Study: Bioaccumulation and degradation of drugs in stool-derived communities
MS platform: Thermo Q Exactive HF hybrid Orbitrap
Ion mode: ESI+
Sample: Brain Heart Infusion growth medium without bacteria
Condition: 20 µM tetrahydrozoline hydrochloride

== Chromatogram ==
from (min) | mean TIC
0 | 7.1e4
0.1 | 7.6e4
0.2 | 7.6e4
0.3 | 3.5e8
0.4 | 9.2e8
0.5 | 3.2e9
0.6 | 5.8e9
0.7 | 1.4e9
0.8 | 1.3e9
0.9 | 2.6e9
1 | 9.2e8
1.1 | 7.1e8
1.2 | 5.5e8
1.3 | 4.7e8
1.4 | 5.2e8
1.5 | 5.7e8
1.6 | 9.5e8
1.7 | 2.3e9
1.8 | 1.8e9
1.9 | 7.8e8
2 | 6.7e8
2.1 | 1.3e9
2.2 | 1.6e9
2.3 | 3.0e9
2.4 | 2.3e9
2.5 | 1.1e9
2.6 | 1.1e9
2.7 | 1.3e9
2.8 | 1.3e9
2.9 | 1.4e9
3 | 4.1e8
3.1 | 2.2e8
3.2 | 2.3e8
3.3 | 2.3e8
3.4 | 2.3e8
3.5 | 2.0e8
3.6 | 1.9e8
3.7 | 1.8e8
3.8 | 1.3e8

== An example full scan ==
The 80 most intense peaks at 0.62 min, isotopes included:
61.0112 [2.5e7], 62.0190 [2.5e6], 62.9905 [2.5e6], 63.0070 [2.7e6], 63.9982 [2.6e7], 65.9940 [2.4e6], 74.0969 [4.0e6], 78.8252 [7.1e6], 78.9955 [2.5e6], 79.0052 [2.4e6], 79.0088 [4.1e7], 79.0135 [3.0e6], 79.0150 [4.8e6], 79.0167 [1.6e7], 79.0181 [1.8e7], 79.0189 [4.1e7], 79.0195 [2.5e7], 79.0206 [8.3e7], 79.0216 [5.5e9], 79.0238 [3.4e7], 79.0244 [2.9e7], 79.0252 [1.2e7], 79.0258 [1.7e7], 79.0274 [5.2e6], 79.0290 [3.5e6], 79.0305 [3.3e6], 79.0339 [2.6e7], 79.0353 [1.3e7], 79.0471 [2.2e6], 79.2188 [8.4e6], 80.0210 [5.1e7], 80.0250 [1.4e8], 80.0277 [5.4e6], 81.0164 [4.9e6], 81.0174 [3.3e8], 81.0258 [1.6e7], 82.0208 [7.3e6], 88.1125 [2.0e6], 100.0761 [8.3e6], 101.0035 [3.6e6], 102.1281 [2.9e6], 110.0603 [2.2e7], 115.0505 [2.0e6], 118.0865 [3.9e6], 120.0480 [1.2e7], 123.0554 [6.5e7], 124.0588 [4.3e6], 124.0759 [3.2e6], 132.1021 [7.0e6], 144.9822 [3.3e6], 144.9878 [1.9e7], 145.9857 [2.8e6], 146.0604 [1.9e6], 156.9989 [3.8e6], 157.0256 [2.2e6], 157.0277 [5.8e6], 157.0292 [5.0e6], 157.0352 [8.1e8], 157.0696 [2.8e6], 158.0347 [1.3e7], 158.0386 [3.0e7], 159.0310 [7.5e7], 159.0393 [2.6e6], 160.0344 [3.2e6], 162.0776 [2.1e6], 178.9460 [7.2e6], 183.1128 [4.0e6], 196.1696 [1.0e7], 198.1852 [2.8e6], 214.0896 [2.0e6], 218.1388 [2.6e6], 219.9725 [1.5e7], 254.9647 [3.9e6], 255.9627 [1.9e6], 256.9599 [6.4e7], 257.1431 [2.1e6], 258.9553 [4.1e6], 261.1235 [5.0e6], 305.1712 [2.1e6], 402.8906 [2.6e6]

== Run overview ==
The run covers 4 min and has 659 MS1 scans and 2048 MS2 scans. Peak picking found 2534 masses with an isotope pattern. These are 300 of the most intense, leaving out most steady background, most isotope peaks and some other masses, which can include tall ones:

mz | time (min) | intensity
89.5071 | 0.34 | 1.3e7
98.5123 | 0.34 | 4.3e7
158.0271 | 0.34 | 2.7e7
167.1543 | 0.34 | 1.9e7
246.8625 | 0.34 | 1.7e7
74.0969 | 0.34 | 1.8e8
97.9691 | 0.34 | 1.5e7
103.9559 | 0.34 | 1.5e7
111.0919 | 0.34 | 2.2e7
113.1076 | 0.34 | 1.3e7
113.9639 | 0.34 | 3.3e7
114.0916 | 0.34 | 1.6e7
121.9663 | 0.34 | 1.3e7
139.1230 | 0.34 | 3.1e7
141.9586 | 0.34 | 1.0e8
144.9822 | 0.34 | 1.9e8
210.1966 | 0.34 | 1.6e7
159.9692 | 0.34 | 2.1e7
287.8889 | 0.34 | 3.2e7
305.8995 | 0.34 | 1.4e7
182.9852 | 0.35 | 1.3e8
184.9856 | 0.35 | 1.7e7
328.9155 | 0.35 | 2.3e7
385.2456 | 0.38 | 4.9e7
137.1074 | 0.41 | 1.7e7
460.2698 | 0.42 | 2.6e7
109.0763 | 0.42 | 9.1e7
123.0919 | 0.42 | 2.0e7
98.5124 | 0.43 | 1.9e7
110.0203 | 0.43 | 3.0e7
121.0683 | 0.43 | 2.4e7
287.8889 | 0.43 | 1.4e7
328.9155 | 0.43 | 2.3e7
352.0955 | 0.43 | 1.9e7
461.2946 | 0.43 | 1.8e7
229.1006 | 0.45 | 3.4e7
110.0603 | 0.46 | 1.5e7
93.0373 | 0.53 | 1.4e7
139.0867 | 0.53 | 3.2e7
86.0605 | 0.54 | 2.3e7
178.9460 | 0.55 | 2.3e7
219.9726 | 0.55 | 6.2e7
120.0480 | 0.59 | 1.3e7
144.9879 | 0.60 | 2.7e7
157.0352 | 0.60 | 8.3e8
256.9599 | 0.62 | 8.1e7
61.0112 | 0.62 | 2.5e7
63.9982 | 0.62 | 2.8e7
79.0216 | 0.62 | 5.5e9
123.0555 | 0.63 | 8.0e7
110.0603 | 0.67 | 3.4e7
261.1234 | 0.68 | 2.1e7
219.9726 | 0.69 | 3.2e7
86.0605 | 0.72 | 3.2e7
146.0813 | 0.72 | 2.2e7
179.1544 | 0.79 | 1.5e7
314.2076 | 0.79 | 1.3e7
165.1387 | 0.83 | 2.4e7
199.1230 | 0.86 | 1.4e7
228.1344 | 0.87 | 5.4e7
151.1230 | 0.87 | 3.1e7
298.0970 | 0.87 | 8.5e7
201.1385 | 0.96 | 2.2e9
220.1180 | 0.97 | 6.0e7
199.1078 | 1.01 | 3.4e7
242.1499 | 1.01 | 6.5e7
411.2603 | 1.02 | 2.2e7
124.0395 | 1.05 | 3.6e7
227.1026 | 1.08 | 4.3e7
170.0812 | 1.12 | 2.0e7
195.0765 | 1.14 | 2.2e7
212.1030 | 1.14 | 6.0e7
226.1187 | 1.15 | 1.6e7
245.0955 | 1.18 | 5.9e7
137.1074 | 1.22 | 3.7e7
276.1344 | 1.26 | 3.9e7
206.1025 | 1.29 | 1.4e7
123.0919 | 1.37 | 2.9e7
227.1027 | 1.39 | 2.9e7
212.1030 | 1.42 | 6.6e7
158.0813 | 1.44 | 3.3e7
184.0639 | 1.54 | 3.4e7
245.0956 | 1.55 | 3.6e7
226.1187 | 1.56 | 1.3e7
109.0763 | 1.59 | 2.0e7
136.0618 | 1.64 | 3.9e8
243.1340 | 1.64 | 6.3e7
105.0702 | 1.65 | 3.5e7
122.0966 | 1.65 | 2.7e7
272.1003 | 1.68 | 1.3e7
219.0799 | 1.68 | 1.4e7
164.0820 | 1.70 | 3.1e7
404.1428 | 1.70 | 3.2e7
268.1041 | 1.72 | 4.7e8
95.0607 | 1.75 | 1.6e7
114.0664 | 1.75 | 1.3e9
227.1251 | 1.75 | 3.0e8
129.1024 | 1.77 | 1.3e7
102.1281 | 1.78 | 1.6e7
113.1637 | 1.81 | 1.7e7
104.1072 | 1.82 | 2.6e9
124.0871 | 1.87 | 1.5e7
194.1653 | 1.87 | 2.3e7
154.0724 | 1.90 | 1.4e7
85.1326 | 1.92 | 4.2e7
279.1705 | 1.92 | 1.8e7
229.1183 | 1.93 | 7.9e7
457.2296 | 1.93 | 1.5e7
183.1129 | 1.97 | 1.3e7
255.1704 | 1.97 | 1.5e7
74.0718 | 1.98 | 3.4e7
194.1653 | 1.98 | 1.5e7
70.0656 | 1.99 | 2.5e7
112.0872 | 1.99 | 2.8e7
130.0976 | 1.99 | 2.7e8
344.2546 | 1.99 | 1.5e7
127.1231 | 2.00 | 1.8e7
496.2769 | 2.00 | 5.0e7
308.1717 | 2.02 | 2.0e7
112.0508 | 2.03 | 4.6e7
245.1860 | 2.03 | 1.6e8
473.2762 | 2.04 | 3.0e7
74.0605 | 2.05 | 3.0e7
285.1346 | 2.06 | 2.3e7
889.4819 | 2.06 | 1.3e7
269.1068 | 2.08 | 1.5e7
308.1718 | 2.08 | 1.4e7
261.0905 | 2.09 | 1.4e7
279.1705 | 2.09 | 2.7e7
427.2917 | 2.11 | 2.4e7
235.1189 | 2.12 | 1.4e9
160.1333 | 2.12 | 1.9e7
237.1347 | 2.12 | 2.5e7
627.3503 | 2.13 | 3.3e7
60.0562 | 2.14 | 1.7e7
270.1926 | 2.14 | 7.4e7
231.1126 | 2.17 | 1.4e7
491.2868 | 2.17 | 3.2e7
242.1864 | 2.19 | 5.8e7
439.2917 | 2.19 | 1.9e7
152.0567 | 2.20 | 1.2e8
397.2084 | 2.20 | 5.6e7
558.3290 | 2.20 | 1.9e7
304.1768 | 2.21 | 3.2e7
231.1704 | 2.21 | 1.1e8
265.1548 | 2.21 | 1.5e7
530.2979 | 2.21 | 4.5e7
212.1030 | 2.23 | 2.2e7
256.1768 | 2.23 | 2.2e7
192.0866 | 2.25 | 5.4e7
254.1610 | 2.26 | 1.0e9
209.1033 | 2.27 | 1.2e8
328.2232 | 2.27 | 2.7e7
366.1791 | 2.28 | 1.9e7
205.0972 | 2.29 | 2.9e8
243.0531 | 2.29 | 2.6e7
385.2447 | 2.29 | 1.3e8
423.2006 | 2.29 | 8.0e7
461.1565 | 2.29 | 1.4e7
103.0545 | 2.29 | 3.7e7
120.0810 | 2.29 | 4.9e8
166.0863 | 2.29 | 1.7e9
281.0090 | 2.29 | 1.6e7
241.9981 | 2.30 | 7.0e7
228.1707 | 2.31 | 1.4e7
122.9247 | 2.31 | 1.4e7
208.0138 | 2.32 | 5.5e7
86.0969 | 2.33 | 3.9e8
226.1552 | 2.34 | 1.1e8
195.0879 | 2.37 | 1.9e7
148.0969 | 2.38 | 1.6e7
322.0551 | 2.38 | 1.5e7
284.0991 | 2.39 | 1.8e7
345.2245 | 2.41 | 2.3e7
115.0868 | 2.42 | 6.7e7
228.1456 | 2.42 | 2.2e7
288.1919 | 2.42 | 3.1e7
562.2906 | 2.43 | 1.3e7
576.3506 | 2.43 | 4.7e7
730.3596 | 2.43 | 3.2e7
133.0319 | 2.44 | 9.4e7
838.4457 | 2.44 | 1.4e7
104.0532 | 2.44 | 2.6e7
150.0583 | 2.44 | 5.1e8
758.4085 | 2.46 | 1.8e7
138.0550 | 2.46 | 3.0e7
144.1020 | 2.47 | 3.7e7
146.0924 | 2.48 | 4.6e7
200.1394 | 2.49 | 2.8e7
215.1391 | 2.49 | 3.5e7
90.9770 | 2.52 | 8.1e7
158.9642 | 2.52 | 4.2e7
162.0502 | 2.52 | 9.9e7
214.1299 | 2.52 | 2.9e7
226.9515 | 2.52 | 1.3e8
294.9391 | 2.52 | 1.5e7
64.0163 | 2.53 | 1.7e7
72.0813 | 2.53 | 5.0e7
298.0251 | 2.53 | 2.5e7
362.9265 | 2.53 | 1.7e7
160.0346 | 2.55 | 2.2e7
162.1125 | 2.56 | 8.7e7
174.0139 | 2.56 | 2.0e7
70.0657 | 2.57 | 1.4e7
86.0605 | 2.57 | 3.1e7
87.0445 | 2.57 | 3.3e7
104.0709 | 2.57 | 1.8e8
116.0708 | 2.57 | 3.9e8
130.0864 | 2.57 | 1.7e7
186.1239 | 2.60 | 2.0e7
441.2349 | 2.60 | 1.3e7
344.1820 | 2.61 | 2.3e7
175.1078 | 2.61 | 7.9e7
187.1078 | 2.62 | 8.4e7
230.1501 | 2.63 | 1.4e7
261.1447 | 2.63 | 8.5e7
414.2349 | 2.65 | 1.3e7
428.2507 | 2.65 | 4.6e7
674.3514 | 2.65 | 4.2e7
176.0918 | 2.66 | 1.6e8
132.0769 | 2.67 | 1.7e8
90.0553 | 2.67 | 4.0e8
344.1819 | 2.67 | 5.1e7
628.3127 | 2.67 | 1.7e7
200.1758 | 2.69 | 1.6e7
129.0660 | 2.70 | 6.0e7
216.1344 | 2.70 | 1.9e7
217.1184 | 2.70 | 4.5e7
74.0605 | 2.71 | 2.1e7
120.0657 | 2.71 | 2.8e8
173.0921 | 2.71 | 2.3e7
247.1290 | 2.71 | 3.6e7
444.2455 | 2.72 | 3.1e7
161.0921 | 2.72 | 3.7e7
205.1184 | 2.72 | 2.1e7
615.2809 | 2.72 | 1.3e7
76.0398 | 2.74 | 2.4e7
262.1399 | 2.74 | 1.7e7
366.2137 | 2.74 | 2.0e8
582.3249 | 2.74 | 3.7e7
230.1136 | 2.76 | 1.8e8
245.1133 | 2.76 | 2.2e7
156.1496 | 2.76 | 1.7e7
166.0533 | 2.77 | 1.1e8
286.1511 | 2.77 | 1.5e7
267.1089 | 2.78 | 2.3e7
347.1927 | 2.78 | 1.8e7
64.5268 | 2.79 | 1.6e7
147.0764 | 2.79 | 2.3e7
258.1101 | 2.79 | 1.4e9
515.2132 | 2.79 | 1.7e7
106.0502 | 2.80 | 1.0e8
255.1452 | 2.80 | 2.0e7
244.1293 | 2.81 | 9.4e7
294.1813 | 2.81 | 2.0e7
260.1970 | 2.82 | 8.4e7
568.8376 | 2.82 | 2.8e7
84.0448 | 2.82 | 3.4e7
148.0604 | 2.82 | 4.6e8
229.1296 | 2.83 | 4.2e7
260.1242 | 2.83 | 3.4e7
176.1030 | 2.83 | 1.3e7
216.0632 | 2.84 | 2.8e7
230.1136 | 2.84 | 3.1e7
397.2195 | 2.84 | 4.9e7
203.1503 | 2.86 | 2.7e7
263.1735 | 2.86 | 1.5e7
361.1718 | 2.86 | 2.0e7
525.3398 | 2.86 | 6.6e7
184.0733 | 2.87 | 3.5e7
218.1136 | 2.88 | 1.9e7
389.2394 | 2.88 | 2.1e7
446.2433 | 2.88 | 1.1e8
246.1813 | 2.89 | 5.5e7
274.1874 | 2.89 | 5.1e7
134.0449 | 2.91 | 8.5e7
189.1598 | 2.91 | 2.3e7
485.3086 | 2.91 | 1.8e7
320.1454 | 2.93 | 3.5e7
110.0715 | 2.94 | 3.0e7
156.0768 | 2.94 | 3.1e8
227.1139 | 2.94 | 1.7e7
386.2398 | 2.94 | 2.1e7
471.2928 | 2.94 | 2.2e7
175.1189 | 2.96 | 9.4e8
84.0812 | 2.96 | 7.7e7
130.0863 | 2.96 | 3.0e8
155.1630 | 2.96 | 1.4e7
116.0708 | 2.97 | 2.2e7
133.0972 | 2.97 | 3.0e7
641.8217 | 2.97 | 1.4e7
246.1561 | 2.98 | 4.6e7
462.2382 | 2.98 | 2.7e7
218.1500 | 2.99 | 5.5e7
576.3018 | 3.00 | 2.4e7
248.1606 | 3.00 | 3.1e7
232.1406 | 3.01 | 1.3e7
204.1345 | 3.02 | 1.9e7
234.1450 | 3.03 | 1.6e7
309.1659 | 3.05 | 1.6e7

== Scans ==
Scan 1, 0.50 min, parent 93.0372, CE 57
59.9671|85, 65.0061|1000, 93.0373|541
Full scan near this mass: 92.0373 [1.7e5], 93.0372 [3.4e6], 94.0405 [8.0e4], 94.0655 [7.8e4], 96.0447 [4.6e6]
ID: Tentatively 1-methylsulfinylethane, CCS(C)=O (C3H8OS, [M+H]+). Estimated probability 0.51.
Assigned peaks:
- 65.0061 CH5OS+
- 93.0373 precursor
Possible structures for C3H8OS [M+H]+ (probability):
- 1-methylsulfinylethane, CCS(C)=O, p=51%
- none of these, p=49%

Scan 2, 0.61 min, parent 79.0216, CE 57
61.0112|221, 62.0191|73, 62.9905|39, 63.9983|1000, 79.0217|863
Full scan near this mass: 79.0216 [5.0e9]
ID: [M+H]+ of C2H6OS: Dimethyl sulfoxide, C[S+](C)[O-]. Estimated probability 0.90.
Assigned peaks:
- 61.0112 C2H5S+
- 79.0217 precursor
Possible structures for C2H6OS [M+H]+ (probability):
- Dimethyl sulfoxide, C[S+](C)[O-], p=90%
- none of these, p=10%

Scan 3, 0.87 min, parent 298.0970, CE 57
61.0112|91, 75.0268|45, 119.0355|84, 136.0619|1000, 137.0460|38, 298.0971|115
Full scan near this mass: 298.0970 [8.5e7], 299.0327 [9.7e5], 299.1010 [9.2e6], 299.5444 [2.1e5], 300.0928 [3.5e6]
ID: Neutral formula C11H15N5O3S ([M+H]+); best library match 5'-methylthioadenosine, SMILES CSCC1OC(n2cnc3c(N)ncnc32)C(O)C1O. No standard was run, so an isomer is possible.
Assigned peaks:
- 61.0112 C2H5S+
- 75.0268 C3H7S+
- 119.0355 C5H3N4+
- 136.0619 C5H6N5+ protonated adenine
- 137.0460 C5H5N4O+
- 298.0971 precursor

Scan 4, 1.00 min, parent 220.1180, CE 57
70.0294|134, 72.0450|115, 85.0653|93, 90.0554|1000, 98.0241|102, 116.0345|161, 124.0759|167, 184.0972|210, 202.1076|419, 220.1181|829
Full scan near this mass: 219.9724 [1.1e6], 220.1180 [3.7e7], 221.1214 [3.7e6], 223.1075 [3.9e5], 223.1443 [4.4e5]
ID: [M+H]+, C9H17NO5, CC(C)(CO)C(O)C(=O)NCCC(=O)O, pantothenic acid [level 2].
Assigned peaks:
- 70.0294 C3H4NO+
- 72.0450 C3H6NO+
- 85.0653 C5H9O+
- 90.0554 C3H8NO2+
- 98.0241 C4H4NO2+
- 116.0345 C4H6NO3+
- 124.0759 C7H10NO+
- 184.0972 C9H14NO3+
- 202.1076 C9H16NO4+
- 220.1181 precursor

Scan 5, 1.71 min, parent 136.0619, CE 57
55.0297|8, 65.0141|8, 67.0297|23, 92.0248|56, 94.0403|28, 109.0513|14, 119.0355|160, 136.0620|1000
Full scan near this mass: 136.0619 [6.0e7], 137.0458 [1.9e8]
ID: Neutral formula C5H5N5 ([M+H]+); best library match Adenine, SMILES Nc1nc[nH]c2ncnc1-2. (Imidazopyrimidines).
Assigned peaks:
- 55.0297 C2H3N2+
- 65.0141 C3HN2+
- 67.0297 C3H3N2+
- 92.0248 C4H2N3+
- 94.0403 C4H4N3+
- 109.0513 C4H5N4+
- 119.0355 C5H3N4+
- 136.0620 precursor

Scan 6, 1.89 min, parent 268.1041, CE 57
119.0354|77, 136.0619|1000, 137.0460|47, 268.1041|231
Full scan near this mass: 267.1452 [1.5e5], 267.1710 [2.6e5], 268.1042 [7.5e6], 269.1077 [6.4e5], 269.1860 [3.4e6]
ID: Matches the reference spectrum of Adenosine. Formula C10H13N5O4, ion [M+H]+, structure Nc1ncnc2c1ncn2C1OC(CO)C(O)C1O.
Assigned peaks:
- 119.0354 C5H3N4+
- 136.0619 C5H6N5+ protonated adenine
- 137.0460 C5H5N4O+
- 268.1041 precursor

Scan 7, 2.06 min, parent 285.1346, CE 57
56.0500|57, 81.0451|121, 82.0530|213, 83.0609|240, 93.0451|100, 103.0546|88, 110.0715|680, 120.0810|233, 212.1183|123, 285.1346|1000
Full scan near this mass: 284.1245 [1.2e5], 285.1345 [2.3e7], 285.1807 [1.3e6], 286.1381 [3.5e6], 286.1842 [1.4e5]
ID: [M+H]+ of C15H16N4O2; a weak lead is CYCLO(-HIS-PHE), O=C1NC(Cc2cnc[nH]2)C(=O)NC1Cc1ccccc1 or something close to it. Estimated probability 0.70. Class: Carboxylic acids and derivatives.
Assigned peaks:
- 56.0500 C3H6N+
- 81.0451 C4H5N2+
- 83.0609 C4H7N2+
- 93.0451 C5H5N2+
- 103.0546 C8H7+
- 110.0715 C5H8N3+
- 120.0810 C8H10N+
- 212.1183 C13H14N3+
- 285.1346 precursor

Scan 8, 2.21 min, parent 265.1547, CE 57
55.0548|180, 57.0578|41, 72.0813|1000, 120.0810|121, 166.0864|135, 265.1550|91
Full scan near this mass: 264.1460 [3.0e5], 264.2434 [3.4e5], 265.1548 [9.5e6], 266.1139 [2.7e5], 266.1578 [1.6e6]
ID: C14H20N2O3, seen as [M+H]+. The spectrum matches Valylphenylalanine, CC(C)C(N)C(=O)NC(Cc1ccccc1)C(=O)O (MSI level 2). (Organic acids and derivatives > Carboxylic acids and derivatives).
Assigned peaks:
- 55.0548 C4H7+
- 72.0813 C4H10N+ valine immonium
- 120.0810 C8H10N+ phenylalanine immonium
- 166.0864 C9H12NO2+
- 265.1550 precursor

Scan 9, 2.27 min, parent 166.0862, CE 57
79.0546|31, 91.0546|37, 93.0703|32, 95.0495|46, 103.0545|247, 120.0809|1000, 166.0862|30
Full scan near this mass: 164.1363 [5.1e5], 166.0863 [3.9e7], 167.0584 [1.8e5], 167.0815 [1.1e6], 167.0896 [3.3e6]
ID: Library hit: Phenylalanine; C9H11NO2; [M+H]+; c1ccccc1CC(N)C(=O)O. Compound class: Carboxylic acids and derivatives.
Assigned peaks:
- 79.0546 C6H7+
- 91.0546 C7H7+
- 93.0703 C7H9+
- 95.0495 C6H7O+
- 103.0545 C8H7+
- 120.0809 C8H10N+
- 166.0862 precursor

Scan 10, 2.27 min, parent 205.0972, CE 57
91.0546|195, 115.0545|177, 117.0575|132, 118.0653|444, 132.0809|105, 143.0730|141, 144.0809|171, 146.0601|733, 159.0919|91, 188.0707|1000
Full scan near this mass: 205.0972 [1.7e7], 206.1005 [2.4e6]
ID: [M+H]+ of Tryptophan (C11H12N2O2); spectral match. c1ccc2[nH]cc(CC(N)C(=O)O)c2c1 A positional isomer or stereoisomer could give the same spectrum.
Assigned peaks:
- 91.0546 C7H7+
- 115.0545 C9H7+
- 117.0575 C8H7N+•
- 118.0653 C8H8N+
- 132.0809 C9H10N+
- 143.0730 C10H9N+•
- 144.0809 C10H10N+
- 146.0601 C9H8NO+
- 159.0919 C10H11N2+ tryptophan immonium
- 188.0707 C11H10NO2+

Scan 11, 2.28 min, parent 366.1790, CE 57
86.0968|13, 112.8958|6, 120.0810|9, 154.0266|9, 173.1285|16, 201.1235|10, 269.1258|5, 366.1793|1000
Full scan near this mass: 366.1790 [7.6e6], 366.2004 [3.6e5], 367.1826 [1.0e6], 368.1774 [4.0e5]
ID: [M+K]+ of C16H29N3O4; a weak lead is Leu-Val-Pro, CC(C)CC(N)C(=O)NC(C(=O)N1CCCC1C(=O)O)C(C)C or something close to it. Estimated probability 0.51. Class: Carboxylic acids and derivatives. This ion alone may not settle the call.
Assigned peaks:
- 86.0968 C5H12N+
- 120.0810 C8H10N+
- 154.0266 C5H9KNO2+
- 173.1285 C8H17N2O2+
- 201.1235 C9H17N2O3+
- 366.1793 precursor

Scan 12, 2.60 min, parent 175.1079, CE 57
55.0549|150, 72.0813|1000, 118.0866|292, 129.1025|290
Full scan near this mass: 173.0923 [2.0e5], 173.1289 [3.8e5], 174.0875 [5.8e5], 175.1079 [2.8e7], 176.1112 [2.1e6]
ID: C7H14N2O3, seen as [M+H]+. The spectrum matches Gly-Val, CC(C)C(N=C(O)CN)C(=O)O (MSI level 2). (Carboxylic acids and derivatives).
Assigned peaks:
- 55.0549 C4H7+
- 72.0813 C4H10N+ valine immonium
- 118.0866 C5H12NO2+
- 129.1025 C6H13N2O+

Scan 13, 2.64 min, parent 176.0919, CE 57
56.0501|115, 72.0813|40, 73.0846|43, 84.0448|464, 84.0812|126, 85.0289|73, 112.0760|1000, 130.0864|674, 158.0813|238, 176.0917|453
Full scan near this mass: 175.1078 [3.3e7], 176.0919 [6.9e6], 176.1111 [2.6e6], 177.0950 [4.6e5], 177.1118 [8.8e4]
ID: Level 2: C7H13NO4 | [M+H]+ | CCNC(CCC(=O)O)C(=O)O.
Assigned peaks:
- 84.0448 C4H6NO+
- 84.0812 C5H10N+
- 85.0289 C4H5O2+
- 112.0760 C6H10NO+
- 130.0864 C6H12NO2+
- 158.0813 C7H12NO3+
- 176.0917 precursor

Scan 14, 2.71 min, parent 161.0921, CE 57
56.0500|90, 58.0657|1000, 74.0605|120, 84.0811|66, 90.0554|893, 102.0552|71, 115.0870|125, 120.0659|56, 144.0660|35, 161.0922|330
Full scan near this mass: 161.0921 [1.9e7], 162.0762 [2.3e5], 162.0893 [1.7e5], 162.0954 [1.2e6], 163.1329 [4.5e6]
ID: Likely alanyl-L-alanine, CC(N)C(=O)NC(C)C(=O)O or a close isomer (C6H12N2O3, [M+H]+). Estimated probability 0.71. Class: Carboxylic acids and derivatives.
Assigned peaks:
- 56.0500 C3H6N+
- 58.0657 C3H8N+
- 74.0605 C3H8NO+
- 84.0811 C5H10N+
- 90.0554 C3H8NO2+
- 102.0552 C4H8NO2+
- 115.0870 C5H11N2O+
- 120.0659 C4H10NO3+
- 161.0922 precursor

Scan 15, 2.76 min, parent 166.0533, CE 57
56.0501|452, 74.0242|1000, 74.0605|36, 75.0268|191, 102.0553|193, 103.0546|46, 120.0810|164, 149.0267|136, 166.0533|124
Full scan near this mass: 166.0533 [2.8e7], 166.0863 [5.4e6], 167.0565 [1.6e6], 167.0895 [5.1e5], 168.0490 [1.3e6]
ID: C5H11NO3S, seen as [M+H]+. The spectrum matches Methionine sulfoxide, CS(=O)CCC(N)C(=O)O (MSI level 2).
Assigned peaks:
- 56.0501 C3H6N+
- 74.0242 C2H4NO2+
- 74.0605 C3H8NO+
- 102.0553 C4H8NO2+
- 149.0267 C5H9O3S+
- 166.0533 precursor

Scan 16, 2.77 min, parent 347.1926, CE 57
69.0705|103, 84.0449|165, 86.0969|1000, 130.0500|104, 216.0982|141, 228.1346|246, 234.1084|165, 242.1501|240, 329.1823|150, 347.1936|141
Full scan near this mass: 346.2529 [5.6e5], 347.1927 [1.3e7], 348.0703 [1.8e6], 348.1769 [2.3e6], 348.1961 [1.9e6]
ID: [M+H]+ of C14H26N4O6; a weak lead is Ile-Gln-Ser, CCC(C)C(N)C(=O)NC(CCC(N)=O)C(=O)NC(CO)C(=O)O or something close to it. Estimated probability 0.51.
Assigned peaks:
- 69.0705 C5H9+
- 84.0449 C4H6NO+
- 86.0969 C5H12N+
- 130.0500 C5H8NO3+
- 216.0982 C8H14N3O4+
- 228.1346 C10H18N3O3+
- 234.1084 C8H16N3O5+
- 242.1501 C11H20N3O3+
- 329.1823 C14H25N4O5+
- 347.1936 precursor
Possible structures for C14H26N4O6 [M+H]+ (probability):
- Ile-Gln-Ser, CCC(C)C(N)C(=O)NC(CCC(N)=O)C(=O)NC(CO)C(=O)O, p=20%
- Leu-Gln-Ser, CC(C)CC(N)C(=O)NC(CCC(N)=O)C(=O)NC(CO)C(=O)O, p=12%
- none of these, p=68%

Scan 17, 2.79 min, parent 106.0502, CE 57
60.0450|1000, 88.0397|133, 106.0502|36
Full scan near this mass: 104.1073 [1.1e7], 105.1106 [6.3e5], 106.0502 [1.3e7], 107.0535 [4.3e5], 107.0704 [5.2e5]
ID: [M+H]+ of C3H7NO3: SERINE, NC(CO)C(=O)O. Estimated probability 0.92. Class: Carboxylic acids and derivatives.
Assigned peaks:
- 60.0450 C2H6NO+
- 88.0397 C3H6NO2+
- 106.0502 precursor
Possible structures for C3H7NO3 [M+H]+ (probability):
- SERINE, NC(CO)C(=O)O, p=92%
- none of these, p=8%

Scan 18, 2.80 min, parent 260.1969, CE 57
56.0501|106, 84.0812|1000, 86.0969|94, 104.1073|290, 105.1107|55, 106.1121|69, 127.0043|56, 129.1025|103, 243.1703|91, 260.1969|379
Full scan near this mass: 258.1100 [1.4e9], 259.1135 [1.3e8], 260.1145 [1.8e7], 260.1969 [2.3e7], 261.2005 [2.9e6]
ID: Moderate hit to H-Lys-Leu-OH, CC(C)CC(NC(=O)C(N)CCCCN)C(=O)O; C12H25N3O3 as [M+H]+. The formula is firmer than the structure.
Assigned peaks:
- 56.0501 C3H6N+
- 84.0812 C5H10N+
- 86.0969 C5H12N+
- 129.1025 C6H13N2O+
- 243.1703 C12H23N2O3+
- 260.1969 precursor

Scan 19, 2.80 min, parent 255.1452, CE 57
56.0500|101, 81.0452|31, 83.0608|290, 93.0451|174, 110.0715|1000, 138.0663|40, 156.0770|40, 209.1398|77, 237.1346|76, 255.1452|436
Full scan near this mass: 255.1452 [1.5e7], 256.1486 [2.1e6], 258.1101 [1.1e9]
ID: Level 3: C11H18N4O3 | [M+H]+ | histidyl-dl-valine or isomer | CC(C)C(NC(=O)C(N)Cc1c[nH]cn1)C(=O)O. Belongs to Carboxylic acids and derivatives.
Assigned peaks:
- 83.0608 C4H7N2+
- 93.0451 C5H5N2+
- 110.0715 C5H8N3+
- 138.0663 C6H8N3O+
- 156.0770 C6H10N3O2+
- 209.1398 C10H17N4O+
- 237.1346 C11H17N4O2+
- 255.1452 precursor

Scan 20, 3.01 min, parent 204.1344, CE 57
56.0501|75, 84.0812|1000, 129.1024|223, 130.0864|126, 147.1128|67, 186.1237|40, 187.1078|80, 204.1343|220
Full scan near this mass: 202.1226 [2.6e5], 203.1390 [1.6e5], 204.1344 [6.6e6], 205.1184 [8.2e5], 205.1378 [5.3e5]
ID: [M+H]+ of C8H17N3O3; a weak lead is GK dipeptide, NCCCCC(NC(=O)CN)C(=O)O or something close to it. Estimated probability 0.52. Class: Carboxylic acids and derivatives.
Assigned peaks:
- 56.0501 C3H6N+
- 84.0812 C5H10N+
- 129.1024 C6H13N2O+
- 130.0864 C6H12NO2+
- 147.1128 C6H15N2O2+
- 187.1078 C8H15N2O3+
- 204.1343 precursor

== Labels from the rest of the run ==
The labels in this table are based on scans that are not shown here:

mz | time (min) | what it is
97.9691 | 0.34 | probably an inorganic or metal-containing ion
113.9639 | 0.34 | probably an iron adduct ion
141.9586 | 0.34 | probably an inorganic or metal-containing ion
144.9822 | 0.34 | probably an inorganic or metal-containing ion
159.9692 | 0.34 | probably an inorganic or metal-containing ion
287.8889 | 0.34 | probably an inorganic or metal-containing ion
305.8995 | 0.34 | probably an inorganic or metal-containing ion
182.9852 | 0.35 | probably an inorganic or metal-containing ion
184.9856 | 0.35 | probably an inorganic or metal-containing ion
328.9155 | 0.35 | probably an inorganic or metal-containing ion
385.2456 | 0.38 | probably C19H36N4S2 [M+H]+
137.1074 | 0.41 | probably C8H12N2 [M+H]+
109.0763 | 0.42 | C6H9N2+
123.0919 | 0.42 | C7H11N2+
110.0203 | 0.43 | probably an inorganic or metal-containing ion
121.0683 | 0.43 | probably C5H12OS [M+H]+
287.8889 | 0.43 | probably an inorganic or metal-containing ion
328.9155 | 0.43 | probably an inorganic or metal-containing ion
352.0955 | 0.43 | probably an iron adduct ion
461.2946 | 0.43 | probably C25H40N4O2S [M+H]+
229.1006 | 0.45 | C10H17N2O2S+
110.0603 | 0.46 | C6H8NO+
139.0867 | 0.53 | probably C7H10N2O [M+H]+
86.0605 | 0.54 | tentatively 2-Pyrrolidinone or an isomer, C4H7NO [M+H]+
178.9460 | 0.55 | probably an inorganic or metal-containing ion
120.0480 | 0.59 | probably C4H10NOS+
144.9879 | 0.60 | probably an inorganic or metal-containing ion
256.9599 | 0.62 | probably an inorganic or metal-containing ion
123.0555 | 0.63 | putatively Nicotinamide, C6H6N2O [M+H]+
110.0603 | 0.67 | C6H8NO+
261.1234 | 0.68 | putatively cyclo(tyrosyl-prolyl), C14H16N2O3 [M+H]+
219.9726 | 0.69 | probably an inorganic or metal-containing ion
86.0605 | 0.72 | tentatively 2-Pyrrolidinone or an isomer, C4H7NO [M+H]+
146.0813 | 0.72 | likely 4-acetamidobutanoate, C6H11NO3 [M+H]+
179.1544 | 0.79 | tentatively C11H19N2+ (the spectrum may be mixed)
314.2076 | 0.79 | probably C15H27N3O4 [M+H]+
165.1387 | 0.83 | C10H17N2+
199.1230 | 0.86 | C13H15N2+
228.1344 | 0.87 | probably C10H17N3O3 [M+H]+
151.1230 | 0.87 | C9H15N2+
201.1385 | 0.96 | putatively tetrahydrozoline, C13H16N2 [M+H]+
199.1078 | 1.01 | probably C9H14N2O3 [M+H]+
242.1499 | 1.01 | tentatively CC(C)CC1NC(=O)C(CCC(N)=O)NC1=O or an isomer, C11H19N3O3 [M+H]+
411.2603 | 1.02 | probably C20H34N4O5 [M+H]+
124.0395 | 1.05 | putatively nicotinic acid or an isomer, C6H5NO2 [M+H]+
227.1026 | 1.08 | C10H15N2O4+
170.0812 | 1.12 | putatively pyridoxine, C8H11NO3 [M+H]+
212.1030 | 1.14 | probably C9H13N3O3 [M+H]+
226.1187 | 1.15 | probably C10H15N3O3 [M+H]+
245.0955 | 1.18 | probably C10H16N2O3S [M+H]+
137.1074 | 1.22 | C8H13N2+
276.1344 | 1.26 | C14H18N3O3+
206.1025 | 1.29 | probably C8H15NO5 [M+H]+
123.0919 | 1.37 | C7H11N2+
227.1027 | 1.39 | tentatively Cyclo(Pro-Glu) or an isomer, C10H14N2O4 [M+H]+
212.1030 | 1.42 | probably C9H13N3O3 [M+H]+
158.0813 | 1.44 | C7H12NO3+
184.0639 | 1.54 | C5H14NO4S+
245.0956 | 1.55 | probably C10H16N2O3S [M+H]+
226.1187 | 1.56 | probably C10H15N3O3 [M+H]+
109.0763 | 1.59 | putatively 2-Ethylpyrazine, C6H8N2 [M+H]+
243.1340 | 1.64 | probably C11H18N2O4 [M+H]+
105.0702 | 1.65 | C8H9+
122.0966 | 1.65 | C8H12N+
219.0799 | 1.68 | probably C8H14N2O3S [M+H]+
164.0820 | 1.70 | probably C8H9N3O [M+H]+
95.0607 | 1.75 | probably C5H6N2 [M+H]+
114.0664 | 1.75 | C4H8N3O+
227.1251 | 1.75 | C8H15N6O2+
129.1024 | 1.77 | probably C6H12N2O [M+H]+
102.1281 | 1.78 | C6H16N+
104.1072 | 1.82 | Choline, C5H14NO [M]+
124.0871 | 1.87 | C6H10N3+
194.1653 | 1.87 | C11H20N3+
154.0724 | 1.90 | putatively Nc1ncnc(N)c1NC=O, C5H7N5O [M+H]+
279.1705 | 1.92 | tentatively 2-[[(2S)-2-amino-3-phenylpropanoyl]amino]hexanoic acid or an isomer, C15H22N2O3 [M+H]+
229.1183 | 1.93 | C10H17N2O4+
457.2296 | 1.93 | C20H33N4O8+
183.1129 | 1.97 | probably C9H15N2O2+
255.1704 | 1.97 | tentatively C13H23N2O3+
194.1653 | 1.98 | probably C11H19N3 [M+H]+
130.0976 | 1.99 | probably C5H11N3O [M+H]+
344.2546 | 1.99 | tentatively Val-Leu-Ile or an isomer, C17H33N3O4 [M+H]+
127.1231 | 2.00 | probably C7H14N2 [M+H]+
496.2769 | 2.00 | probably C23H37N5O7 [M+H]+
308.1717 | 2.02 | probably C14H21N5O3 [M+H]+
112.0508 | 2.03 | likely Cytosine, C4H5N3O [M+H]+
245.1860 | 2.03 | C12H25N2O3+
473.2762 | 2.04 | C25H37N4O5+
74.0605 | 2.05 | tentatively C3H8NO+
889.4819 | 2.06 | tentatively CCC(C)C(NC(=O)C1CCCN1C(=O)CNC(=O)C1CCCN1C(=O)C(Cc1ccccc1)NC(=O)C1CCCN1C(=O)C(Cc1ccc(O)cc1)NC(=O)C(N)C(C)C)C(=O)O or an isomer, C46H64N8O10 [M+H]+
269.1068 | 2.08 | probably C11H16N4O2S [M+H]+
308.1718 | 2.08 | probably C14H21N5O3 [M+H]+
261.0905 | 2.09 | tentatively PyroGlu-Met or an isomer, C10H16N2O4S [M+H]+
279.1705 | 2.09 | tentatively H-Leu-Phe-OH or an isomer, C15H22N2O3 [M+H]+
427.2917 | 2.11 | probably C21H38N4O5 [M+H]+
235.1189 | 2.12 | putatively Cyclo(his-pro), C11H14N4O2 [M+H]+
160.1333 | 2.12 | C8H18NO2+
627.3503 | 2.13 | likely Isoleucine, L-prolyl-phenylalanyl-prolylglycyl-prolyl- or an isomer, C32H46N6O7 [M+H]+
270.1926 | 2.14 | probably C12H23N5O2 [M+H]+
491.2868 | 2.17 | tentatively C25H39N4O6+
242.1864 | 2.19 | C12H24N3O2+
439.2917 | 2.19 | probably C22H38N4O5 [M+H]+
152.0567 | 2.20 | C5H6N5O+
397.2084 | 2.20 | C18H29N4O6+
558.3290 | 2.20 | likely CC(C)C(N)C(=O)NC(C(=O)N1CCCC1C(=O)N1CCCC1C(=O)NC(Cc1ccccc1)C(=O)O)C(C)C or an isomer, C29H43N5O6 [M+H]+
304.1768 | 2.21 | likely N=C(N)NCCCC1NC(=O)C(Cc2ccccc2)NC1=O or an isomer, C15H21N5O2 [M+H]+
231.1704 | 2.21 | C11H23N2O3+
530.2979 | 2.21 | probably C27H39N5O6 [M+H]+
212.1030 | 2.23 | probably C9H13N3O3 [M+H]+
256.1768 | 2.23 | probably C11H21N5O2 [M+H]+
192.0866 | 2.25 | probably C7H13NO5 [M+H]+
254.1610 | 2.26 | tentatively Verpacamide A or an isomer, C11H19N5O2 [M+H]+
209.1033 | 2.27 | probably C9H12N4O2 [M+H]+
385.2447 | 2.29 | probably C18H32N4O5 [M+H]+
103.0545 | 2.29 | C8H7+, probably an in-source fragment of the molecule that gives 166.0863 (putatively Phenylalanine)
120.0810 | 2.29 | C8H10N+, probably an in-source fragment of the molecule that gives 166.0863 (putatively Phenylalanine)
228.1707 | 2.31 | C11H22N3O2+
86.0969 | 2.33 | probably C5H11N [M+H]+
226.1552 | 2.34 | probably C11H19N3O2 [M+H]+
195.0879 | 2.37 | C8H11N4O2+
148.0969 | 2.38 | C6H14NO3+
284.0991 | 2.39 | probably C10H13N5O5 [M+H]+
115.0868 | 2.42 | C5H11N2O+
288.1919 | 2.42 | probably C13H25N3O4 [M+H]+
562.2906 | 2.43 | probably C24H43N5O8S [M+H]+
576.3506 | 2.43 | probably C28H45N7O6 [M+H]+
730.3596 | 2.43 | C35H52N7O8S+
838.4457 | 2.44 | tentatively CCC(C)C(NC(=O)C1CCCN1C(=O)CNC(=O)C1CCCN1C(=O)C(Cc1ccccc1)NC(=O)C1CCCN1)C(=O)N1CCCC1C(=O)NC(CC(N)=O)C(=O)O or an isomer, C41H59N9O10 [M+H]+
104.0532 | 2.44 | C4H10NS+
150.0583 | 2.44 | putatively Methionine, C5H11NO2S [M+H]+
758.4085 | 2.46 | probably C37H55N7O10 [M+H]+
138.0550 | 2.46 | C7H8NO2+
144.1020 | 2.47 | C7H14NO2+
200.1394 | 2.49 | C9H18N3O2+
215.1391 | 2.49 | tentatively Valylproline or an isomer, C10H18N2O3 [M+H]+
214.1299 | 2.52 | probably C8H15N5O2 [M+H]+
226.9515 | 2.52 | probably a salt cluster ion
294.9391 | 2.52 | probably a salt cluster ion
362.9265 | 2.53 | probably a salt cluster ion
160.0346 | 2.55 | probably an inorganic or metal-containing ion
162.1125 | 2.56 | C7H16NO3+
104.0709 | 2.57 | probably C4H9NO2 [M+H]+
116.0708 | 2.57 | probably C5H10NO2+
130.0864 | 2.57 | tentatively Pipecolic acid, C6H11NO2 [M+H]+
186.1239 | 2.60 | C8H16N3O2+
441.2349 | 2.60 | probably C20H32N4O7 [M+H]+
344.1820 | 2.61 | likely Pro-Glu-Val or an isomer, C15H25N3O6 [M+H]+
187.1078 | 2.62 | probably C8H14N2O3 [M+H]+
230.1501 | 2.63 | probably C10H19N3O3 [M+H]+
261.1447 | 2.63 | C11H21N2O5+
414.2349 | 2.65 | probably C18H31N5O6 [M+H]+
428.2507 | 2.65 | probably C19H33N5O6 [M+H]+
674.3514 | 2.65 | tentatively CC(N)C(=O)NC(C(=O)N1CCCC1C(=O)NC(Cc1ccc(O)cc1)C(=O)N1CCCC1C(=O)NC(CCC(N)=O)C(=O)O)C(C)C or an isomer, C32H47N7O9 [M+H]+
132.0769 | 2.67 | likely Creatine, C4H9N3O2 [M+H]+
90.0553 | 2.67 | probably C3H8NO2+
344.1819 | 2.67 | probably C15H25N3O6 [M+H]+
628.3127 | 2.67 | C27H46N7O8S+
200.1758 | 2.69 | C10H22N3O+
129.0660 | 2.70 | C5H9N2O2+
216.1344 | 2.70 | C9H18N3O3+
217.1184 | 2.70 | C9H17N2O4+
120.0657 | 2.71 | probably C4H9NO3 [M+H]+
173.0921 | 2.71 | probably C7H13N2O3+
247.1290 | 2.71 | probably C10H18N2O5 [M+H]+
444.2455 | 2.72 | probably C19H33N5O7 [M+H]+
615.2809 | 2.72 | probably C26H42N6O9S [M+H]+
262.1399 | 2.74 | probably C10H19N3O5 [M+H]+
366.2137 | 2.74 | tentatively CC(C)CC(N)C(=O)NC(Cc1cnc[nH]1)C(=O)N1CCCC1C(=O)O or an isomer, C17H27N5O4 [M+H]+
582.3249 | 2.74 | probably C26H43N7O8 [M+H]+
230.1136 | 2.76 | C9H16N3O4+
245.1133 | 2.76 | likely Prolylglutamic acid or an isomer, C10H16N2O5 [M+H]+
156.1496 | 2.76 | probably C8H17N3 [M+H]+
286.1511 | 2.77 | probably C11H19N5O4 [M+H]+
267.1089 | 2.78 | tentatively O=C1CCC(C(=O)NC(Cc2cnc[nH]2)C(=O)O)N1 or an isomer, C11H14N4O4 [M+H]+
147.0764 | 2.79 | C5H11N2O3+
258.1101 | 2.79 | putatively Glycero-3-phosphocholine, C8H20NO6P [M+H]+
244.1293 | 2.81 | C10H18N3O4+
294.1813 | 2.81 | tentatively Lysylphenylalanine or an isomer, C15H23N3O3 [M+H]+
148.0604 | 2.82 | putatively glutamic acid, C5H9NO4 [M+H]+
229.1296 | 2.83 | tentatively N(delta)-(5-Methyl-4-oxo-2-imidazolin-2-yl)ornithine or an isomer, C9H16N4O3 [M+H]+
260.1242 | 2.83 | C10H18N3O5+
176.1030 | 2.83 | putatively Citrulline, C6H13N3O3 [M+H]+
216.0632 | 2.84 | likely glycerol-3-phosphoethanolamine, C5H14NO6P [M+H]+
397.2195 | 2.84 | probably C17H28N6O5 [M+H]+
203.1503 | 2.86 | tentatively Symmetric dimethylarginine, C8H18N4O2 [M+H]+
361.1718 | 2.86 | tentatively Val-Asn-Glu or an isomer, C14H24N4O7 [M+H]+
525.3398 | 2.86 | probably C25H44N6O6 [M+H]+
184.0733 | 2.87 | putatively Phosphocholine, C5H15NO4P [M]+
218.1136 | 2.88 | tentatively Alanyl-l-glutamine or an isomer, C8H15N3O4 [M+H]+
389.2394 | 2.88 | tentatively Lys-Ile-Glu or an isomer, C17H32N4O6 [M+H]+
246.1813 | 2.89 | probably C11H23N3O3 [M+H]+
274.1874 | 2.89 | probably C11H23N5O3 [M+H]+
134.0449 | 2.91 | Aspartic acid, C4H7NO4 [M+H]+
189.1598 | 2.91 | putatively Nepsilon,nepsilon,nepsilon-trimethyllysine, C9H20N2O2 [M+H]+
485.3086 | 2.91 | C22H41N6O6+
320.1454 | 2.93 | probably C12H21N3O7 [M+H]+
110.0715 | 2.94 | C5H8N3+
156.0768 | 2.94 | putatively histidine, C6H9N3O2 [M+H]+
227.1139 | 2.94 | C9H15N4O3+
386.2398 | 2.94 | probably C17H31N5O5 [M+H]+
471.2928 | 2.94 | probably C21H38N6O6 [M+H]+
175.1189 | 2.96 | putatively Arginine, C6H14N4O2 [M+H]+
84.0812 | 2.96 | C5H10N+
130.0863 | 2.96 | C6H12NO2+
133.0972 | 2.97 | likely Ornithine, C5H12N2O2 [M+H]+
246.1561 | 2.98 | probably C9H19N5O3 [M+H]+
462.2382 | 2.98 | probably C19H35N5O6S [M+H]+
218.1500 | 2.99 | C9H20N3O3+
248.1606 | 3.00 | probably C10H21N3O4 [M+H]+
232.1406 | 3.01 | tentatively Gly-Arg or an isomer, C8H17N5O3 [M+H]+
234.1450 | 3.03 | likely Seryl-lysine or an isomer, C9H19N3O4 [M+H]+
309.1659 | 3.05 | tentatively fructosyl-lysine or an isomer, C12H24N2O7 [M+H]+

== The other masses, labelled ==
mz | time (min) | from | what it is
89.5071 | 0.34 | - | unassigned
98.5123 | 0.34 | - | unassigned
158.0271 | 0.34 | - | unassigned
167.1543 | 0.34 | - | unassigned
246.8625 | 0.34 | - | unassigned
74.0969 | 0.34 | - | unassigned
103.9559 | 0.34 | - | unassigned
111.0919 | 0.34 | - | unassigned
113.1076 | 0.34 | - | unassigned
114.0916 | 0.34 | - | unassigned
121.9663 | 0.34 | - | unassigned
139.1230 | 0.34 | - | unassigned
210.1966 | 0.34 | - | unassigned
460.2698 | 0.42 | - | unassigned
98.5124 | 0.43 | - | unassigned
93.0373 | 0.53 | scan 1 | tentatively 1-methylsulfinylethane, C3H8OS [M+H]+
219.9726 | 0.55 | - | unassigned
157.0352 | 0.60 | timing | probably [2M+H]+ of the molecule that gives 79.0216 (Dimethyl sulfoxide), usually a lab contaminant
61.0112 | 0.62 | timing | probably [M+H-H2O]+ of the molecule that gives 79.0216 (Dimethyl sulfoxide), usually a lab contaminant
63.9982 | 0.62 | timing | probably an in-source fragment of the molecule that gives 79.0216 (Dimethyl sulfoxide), usually a lab contaminant
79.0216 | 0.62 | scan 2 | Dimethyl sulfoxide, C2H6OS [M+H]+, usually a lab contaminant
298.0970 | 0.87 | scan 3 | putatively 5'-methylthioadenosine, C11H15N5O3S [M+H]+
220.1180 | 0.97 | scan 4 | putatively pantothenic acid, C9H17NO5 [M+H]+
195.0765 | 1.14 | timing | probably [M+H-NH3]+ of the molecule that gives 212.1030 (C9H13N3O3)
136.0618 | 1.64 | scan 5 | putatively Adenine, C5H5N5 [M+H]+
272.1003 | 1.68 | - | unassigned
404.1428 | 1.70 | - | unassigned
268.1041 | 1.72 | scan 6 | putatively Adenosine, C10H13N5O4 [M+H]+
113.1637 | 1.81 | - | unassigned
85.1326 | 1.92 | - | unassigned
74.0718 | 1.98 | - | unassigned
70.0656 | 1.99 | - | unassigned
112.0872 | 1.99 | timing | probably [M+H-H2O]+ of the molecule that gives 130.0976 (C5H11N3O)
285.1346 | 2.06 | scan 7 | tentatively CYCLO(-HIS-PHE) or an isomer, C15H16N4O2 [M+H]+
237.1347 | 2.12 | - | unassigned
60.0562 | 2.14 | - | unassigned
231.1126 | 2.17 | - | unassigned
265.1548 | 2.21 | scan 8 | putatively Valylphenylalanine, C14H20N2O3 [M+H]+
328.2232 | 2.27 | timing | probably [M+H]+ of the molecule that gives 366.1791 (tentatively Leu-Val-Pro or an isomer)
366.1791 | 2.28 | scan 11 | tentatively Leu-Val-Pro or an isomer, C16H29N3O4 [M+K]+
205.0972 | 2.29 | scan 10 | putatively Tryptophan, C11H12N2O2 [M+H]+
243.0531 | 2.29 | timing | probably [M+K]+ of the molecule that gives 205.0972 (putatively Tryptophan)
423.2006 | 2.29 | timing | probably [M+K]+ of the molecule that gives 385.2447 (C18H32N4O5)
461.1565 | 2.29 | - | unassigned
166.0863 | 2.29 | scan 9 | putatively Phenylalanine, C9H11NO2 [M+H]+
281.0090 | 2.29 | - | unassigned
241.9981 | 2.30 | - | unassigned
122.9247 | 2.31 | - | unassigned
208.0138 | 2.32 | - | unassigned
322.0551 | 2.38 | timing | probably [M+K]+ of the molecule that gives 284.0991 (C10H13N5O5)
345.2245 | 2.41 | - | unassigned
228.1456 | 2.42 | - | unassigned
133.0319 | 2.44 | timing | probably [M+H-NH3]+ of the molecule that gives 150.0583 (putatively Methionine)
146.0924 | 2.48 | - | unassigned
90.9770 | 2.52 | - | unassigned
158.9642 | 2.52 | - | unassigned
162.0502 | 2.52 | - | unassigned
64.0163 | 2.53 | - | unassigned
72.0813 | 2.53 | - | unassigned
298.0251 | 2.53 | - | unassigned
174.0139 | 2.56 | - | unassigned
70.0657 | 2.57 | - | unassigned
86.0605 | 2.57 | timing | probably [M+H-H2O]+ of the molecule that gives 104.0709 (C4H9NO2)
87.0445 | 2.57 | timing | probably [M+H-NH3]+ of the molecule that gives 104.0709 (C4H9NO2)
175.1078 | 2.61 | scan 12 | putatively Gly-Val, C7H14N2O3 [M+H]+
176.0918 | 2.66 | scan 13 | putatively CCNC(CCC(=O)O)C(=O)O, C7H13NO4 [M+H]+
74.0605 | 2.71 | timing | probably an in-source fragment of the molecule that gives 161.0921 (likely alanyl-L-alanine or an isomer)
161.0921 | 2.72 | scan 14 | likely alanyl-L-alanine or an isomer, C6H12N2O3 [M+H]+
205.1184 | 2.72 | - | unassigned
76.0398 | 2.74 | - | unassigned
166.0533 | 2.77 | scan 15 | putatively Methionine sulfoxide, C5H11NO3S [M+H]+
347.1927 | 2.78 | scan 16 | tentatively Ile-Gln-Ser or an isomer, C14H26N4O6 [M+H]+
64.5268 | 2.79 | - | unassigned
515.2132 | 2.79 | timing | probably [2M+H]+ of the molecule that gives 258.1101 (putatively Glycero-3-phosphocholine)
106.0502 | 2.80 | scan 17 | SERINE, C3H7NO3 [M+H]+
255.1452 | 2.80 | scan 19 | tentatively histidyl-dl-valine or an isomer, C11H18N4O3 [M+H]+
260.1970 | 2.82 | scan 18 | tentatively H-Lys-Leu-OH or an isomer, C12H25N3O3 [M+H]+
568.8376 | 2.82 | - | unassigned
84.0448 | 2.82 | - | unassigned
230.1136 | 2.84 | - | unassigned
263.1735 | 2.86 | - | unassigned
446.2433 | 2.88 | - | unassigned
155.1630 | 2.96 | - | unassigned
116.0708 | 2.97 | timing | probably [M+H-NH3]+ of the molecule that gives 133.0972 (likely Ornithine)
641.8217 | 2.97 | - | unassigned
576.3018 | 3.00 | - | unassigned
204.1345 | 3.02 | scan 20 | tentatively GK dipeptide or an isomer, C8H17N3O3 [M+H]+

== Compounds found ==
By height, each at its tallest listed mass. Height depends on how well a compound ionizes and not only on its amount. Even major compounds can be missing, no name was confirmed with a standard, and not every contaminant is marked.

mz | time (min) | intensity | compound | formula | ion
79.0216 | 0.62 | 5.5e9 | Dimethyl sulfoxide, usually a lab contaminant | C2H6OS | [M+H]+
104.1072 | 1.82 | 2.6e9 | Choline | C5H14NO | [M]+
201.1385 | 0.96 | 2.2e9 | putatively tetrahydrozoline | C13H16N2 | [M+H]+
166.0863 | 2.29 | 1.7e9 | putatively Phenylalanine | C9H11NO2 | [M+H]+
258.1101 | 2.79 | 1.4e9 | putatively Glycero-3-phosphocholine | C8H20NO6P | [M+H]+
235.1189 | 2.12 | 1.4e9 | putatively Cyclo(his-pro) | C11H14N4O2 | [M+H]+
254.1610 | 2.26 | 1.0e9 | tentatively Verpacamide A or an isomer | C11H19N5O2 | [M+H]+
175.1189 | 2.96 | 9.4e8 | putatively Arginine | C6H14N4O2 | [M+H]+
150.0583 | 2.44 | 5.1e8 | putatively Methionine | C5H11NO2S | [M+H]+
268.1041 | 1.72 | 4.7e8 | putatively Adenosine | C10H13N5O4 | [M+H]+
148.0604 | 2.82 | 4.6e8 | putatively glutamic acid | C5H9NO4 | [M+H]+
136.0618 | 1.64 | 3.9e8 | putatively Adenine | C5H5N5 | [M+H]+
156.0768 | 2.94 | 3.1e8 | putatively histidine | C6H9N3O2 | [M+H]+
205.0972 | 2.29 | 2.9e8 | putatively Tryptophan | C11H12N2O2 | [M+H]+
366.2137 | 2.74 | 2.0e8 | tentatively CC(C)CC(N)C(=O)NC(Cc1cnc[nH]1)C(=O)N1CCCC1C(=O)O or an isomer | C17H27N5O4 | [M+H]+
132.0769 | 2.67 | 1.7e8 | likely Creatine | C4H9N3O2 | [M+H]+
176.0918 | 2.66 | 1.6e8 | putatively CCNC(CCC(=O)O)C(=O)O | C7H13NO4 | [M+H]+
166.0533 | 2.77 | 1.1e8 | putatively Methionine sulfoxide | C5H11NO3S | [M+H]+
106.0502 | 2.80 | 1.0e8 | SERINE | C3H7NO3 | [M+H]+
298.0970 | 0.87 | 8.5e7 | putatively 5'-methylthioadenosine | C11H15N5O3S | [M+H]+
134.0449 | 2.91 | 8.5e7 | Aspartic acid | C4H7NO4 | [M+H]+
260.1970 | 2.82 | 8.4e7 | tentatively H-Lys-Leu-OH or an isomer | C12H25N3O3 | [M+H]+
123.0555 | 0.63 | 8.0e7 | putatively Nicotinamide | C6H6N2O | [M+H]+
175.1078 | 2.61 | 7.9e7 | putatively Gly-Val | C7H14N2O3 | [M+H]+
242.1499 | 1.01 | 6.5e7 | tentatively CC(C)CC1NC(=O)C(CCC(N)=O)NC1=O or an isomer | C11H19N3O3 | [M+H]+
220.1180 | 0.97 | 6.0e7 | putatively pantothenic acid | C9H17NO5 | [M+H]+
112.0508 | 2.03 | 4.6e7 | likely Cytosine | C4H5N3O | [M+H]+
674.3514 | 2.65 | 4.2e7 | tentatively CC(N)C(=O)NC(C(=O)N1CCCC1C(=O)NC(Cc1ccc(O)cc1)C(=O)N1CCCC1C(=O)NC(CCC(N)=O)C(=O)O)C(C)C or an isomer | C32H47N7O9 | [M+H]+
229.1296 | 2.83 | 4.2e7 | tentatively N(delta)-(5-Methyl-4-oxo-2-imidazolin-2-yl)ornithine or an isomer | C9H16N4O3 | [M+H]+
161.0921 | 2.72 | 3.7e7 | likely alanyl-L-alanine or an isomer | C6H12N2O3 | [M+H]+
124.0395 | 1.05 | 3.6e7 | putatively nicotinic acid or an isomer | C6H5NO2 | [M+H]+
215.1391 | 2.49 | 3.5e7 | tentatively Valylproline or an isomer | C10H18N2O3 | [M+H]+
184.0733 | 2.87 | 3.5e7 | putatively Phosphocholine | C5H15NO4P | [M]+
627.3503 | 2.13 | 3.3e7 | likely Isoleucine, L-prolyl-phenylalanyl-prolylglycyl-prolyl- or an isomer | C32H46N6O7 | [M+H]+
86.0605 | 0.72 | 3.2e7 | tentatively 2-Pyrrolidinone or an isomer | C4H7NO | [M+H]+
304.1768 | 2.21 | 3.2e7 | likely N=C(N)NCCCC1NC(=O)C(Cc2ccccc2)NC1=O or an isomer | C15H21N5O2 | [M+H]+
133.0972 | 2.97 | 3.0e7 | likely Ornithine | C5H12N2O2 | [M+H]+
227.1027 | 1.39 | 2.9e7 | tentatively Cyclo(Pro-Glu) or an isomer | C10H14N2O4 | [M+H]+
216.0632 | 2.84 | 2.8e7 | likely glycerol-3-phosphoethanolamine | C5H14NO6P | [M+H]+
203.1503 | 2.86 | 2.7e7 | tentatively Symmetric dimethylarginine | C8H18N4O2 | [M+H]+
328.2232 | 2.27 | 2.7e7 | tentatively Leu-Val-Pro or an isomer | C16H29N3O4 | probably [M+H]+
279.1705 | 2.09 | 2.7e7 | tentatively H-Leu-Phe-OH or an isomer | C15H22N2O3 | [M+H]+
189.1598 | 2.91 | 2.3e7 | putatively Nepsilon,nepsilon,nepsilon-trimethyllysine | C9H20N2O2 | [M+H]+
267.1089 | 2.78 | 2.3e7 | tentatively O=C1CCC(C(=O)NC(Cc2cnc[nH]2)C(=O)O)N1 or an isomer | C11H14N4O4 | [M+H]+
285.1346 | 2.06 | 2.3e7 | tentatively CYCLO(-HIS-PHE) or an isomer | C15H16N4O2 | [M+H]+
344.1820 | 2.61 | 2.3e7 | likely Pro-Glu-Val or an isomer | C15H25N3O6 | [M+H]+
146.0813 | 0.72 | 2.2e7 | likely 4-acetamidobutanoate | C6H11NO3 | [M+H]+
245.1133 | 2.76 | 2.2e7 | likely Prolylglutamic acid or an isomer | C10H16N2O5 | [M+H]+
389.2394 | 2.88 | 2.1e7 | tentatively Lys-Ile-Glu or an isomer | C17H32N4O6 | [M+H]+
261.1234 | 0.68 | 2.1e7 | putatively cyclo(tyrosyl-prolyl) | C14H16N2O3 | [M+H]+
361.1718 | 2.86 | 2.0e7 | tentatively Val-Asn-Glu or an isomer | C14H24N4O7 | [M+H]+
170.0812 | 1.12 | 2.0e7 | putatively pyridoxine | C8H11NO3 | [M+H]+
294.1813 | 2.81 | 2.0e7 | tentatively Lysylphenylalanine or an isomer | C15H23N3O3 | [M+H]+
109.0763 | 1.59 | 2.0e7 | putatively 2-Ethylpyrazine | C6H8N2 | [M+H]+
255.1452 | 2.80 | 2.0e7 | tentatively histidyl-dl-valine or an isomer | C11H18N4O3 | [M+H]+
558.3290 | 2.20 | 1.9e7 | likely CC(C)C(N)C(=O)NC(C(=O)N1CCCC1C(=O)N1CCCC1C(=O)NC(Cc1ccccc1)C(=O)O)C(C)C or an isomer | C29H43N5O6 | [M+H]+
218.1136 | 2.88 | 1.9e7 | tentatively Alanyl-l-glutamine or an isomer | C8H15N3O4 | [M+H]+
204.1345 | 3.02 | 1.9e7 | tentatively GK dipeptide or an isomer | C8H17N3O3 | [M+H]+
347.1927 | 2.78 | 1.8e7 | tentatively Ile-Gln-Ser or an isomer | C14H26N4O6 | [M+H]+
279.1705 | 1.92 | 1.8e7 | tentatively 2-[[(2S)-2-amino-3-phenylpropanoyl]amino]hexanoic acid or an isomer | C15H22N2O3 | [M+H]+
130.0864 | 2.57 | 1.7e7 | tentatively Pipecolic acid | C6H11NO2 | [M+H]+
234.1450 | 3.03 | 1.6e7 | likely Seryl-lysine or an isomer | C9H19N3O4 | [M+H]+
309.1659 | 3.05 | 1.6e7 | tentatively fructosyl-lysine or an isomer | C12H24N2O7 | [M+H]+
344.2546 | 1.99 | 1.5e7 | tentatively Val-Leu-Ile or an isomer | C17H33N3O4 | [M+H]+
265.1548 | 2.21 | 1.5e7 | putatively Valylphenylalanine | C14H20N2O3 | [M+H]+
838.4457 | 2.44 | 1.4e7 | tentatively CCC(C)C(NC(=O)C1CCCN1C(=O)CNC(=O)C1CCCN1C(=O)C(Cc1ccccc1)NC(=O)C1CCCN1)C(=O)N1CCCC1C(=O)NC(CC(N)=O)C(=O)O or an isomer | C41H59N9O10 | [M+H]+
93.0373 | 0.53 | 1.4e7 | tentatively 1-methylsulfinylethane | C3H8OS | [M+H]+
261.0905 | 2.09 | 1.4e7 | tentatively PyroGlu-Met or an isomer | C10H16N2O4S | [M+H]+
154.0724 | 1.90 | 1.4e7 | putatively Nc1ncnc(N)c1NC=O | C5H7N5O | [M+H]+
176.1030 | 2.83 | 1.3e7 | putatively Citrulline | C6H13N3O3 | [M+H]+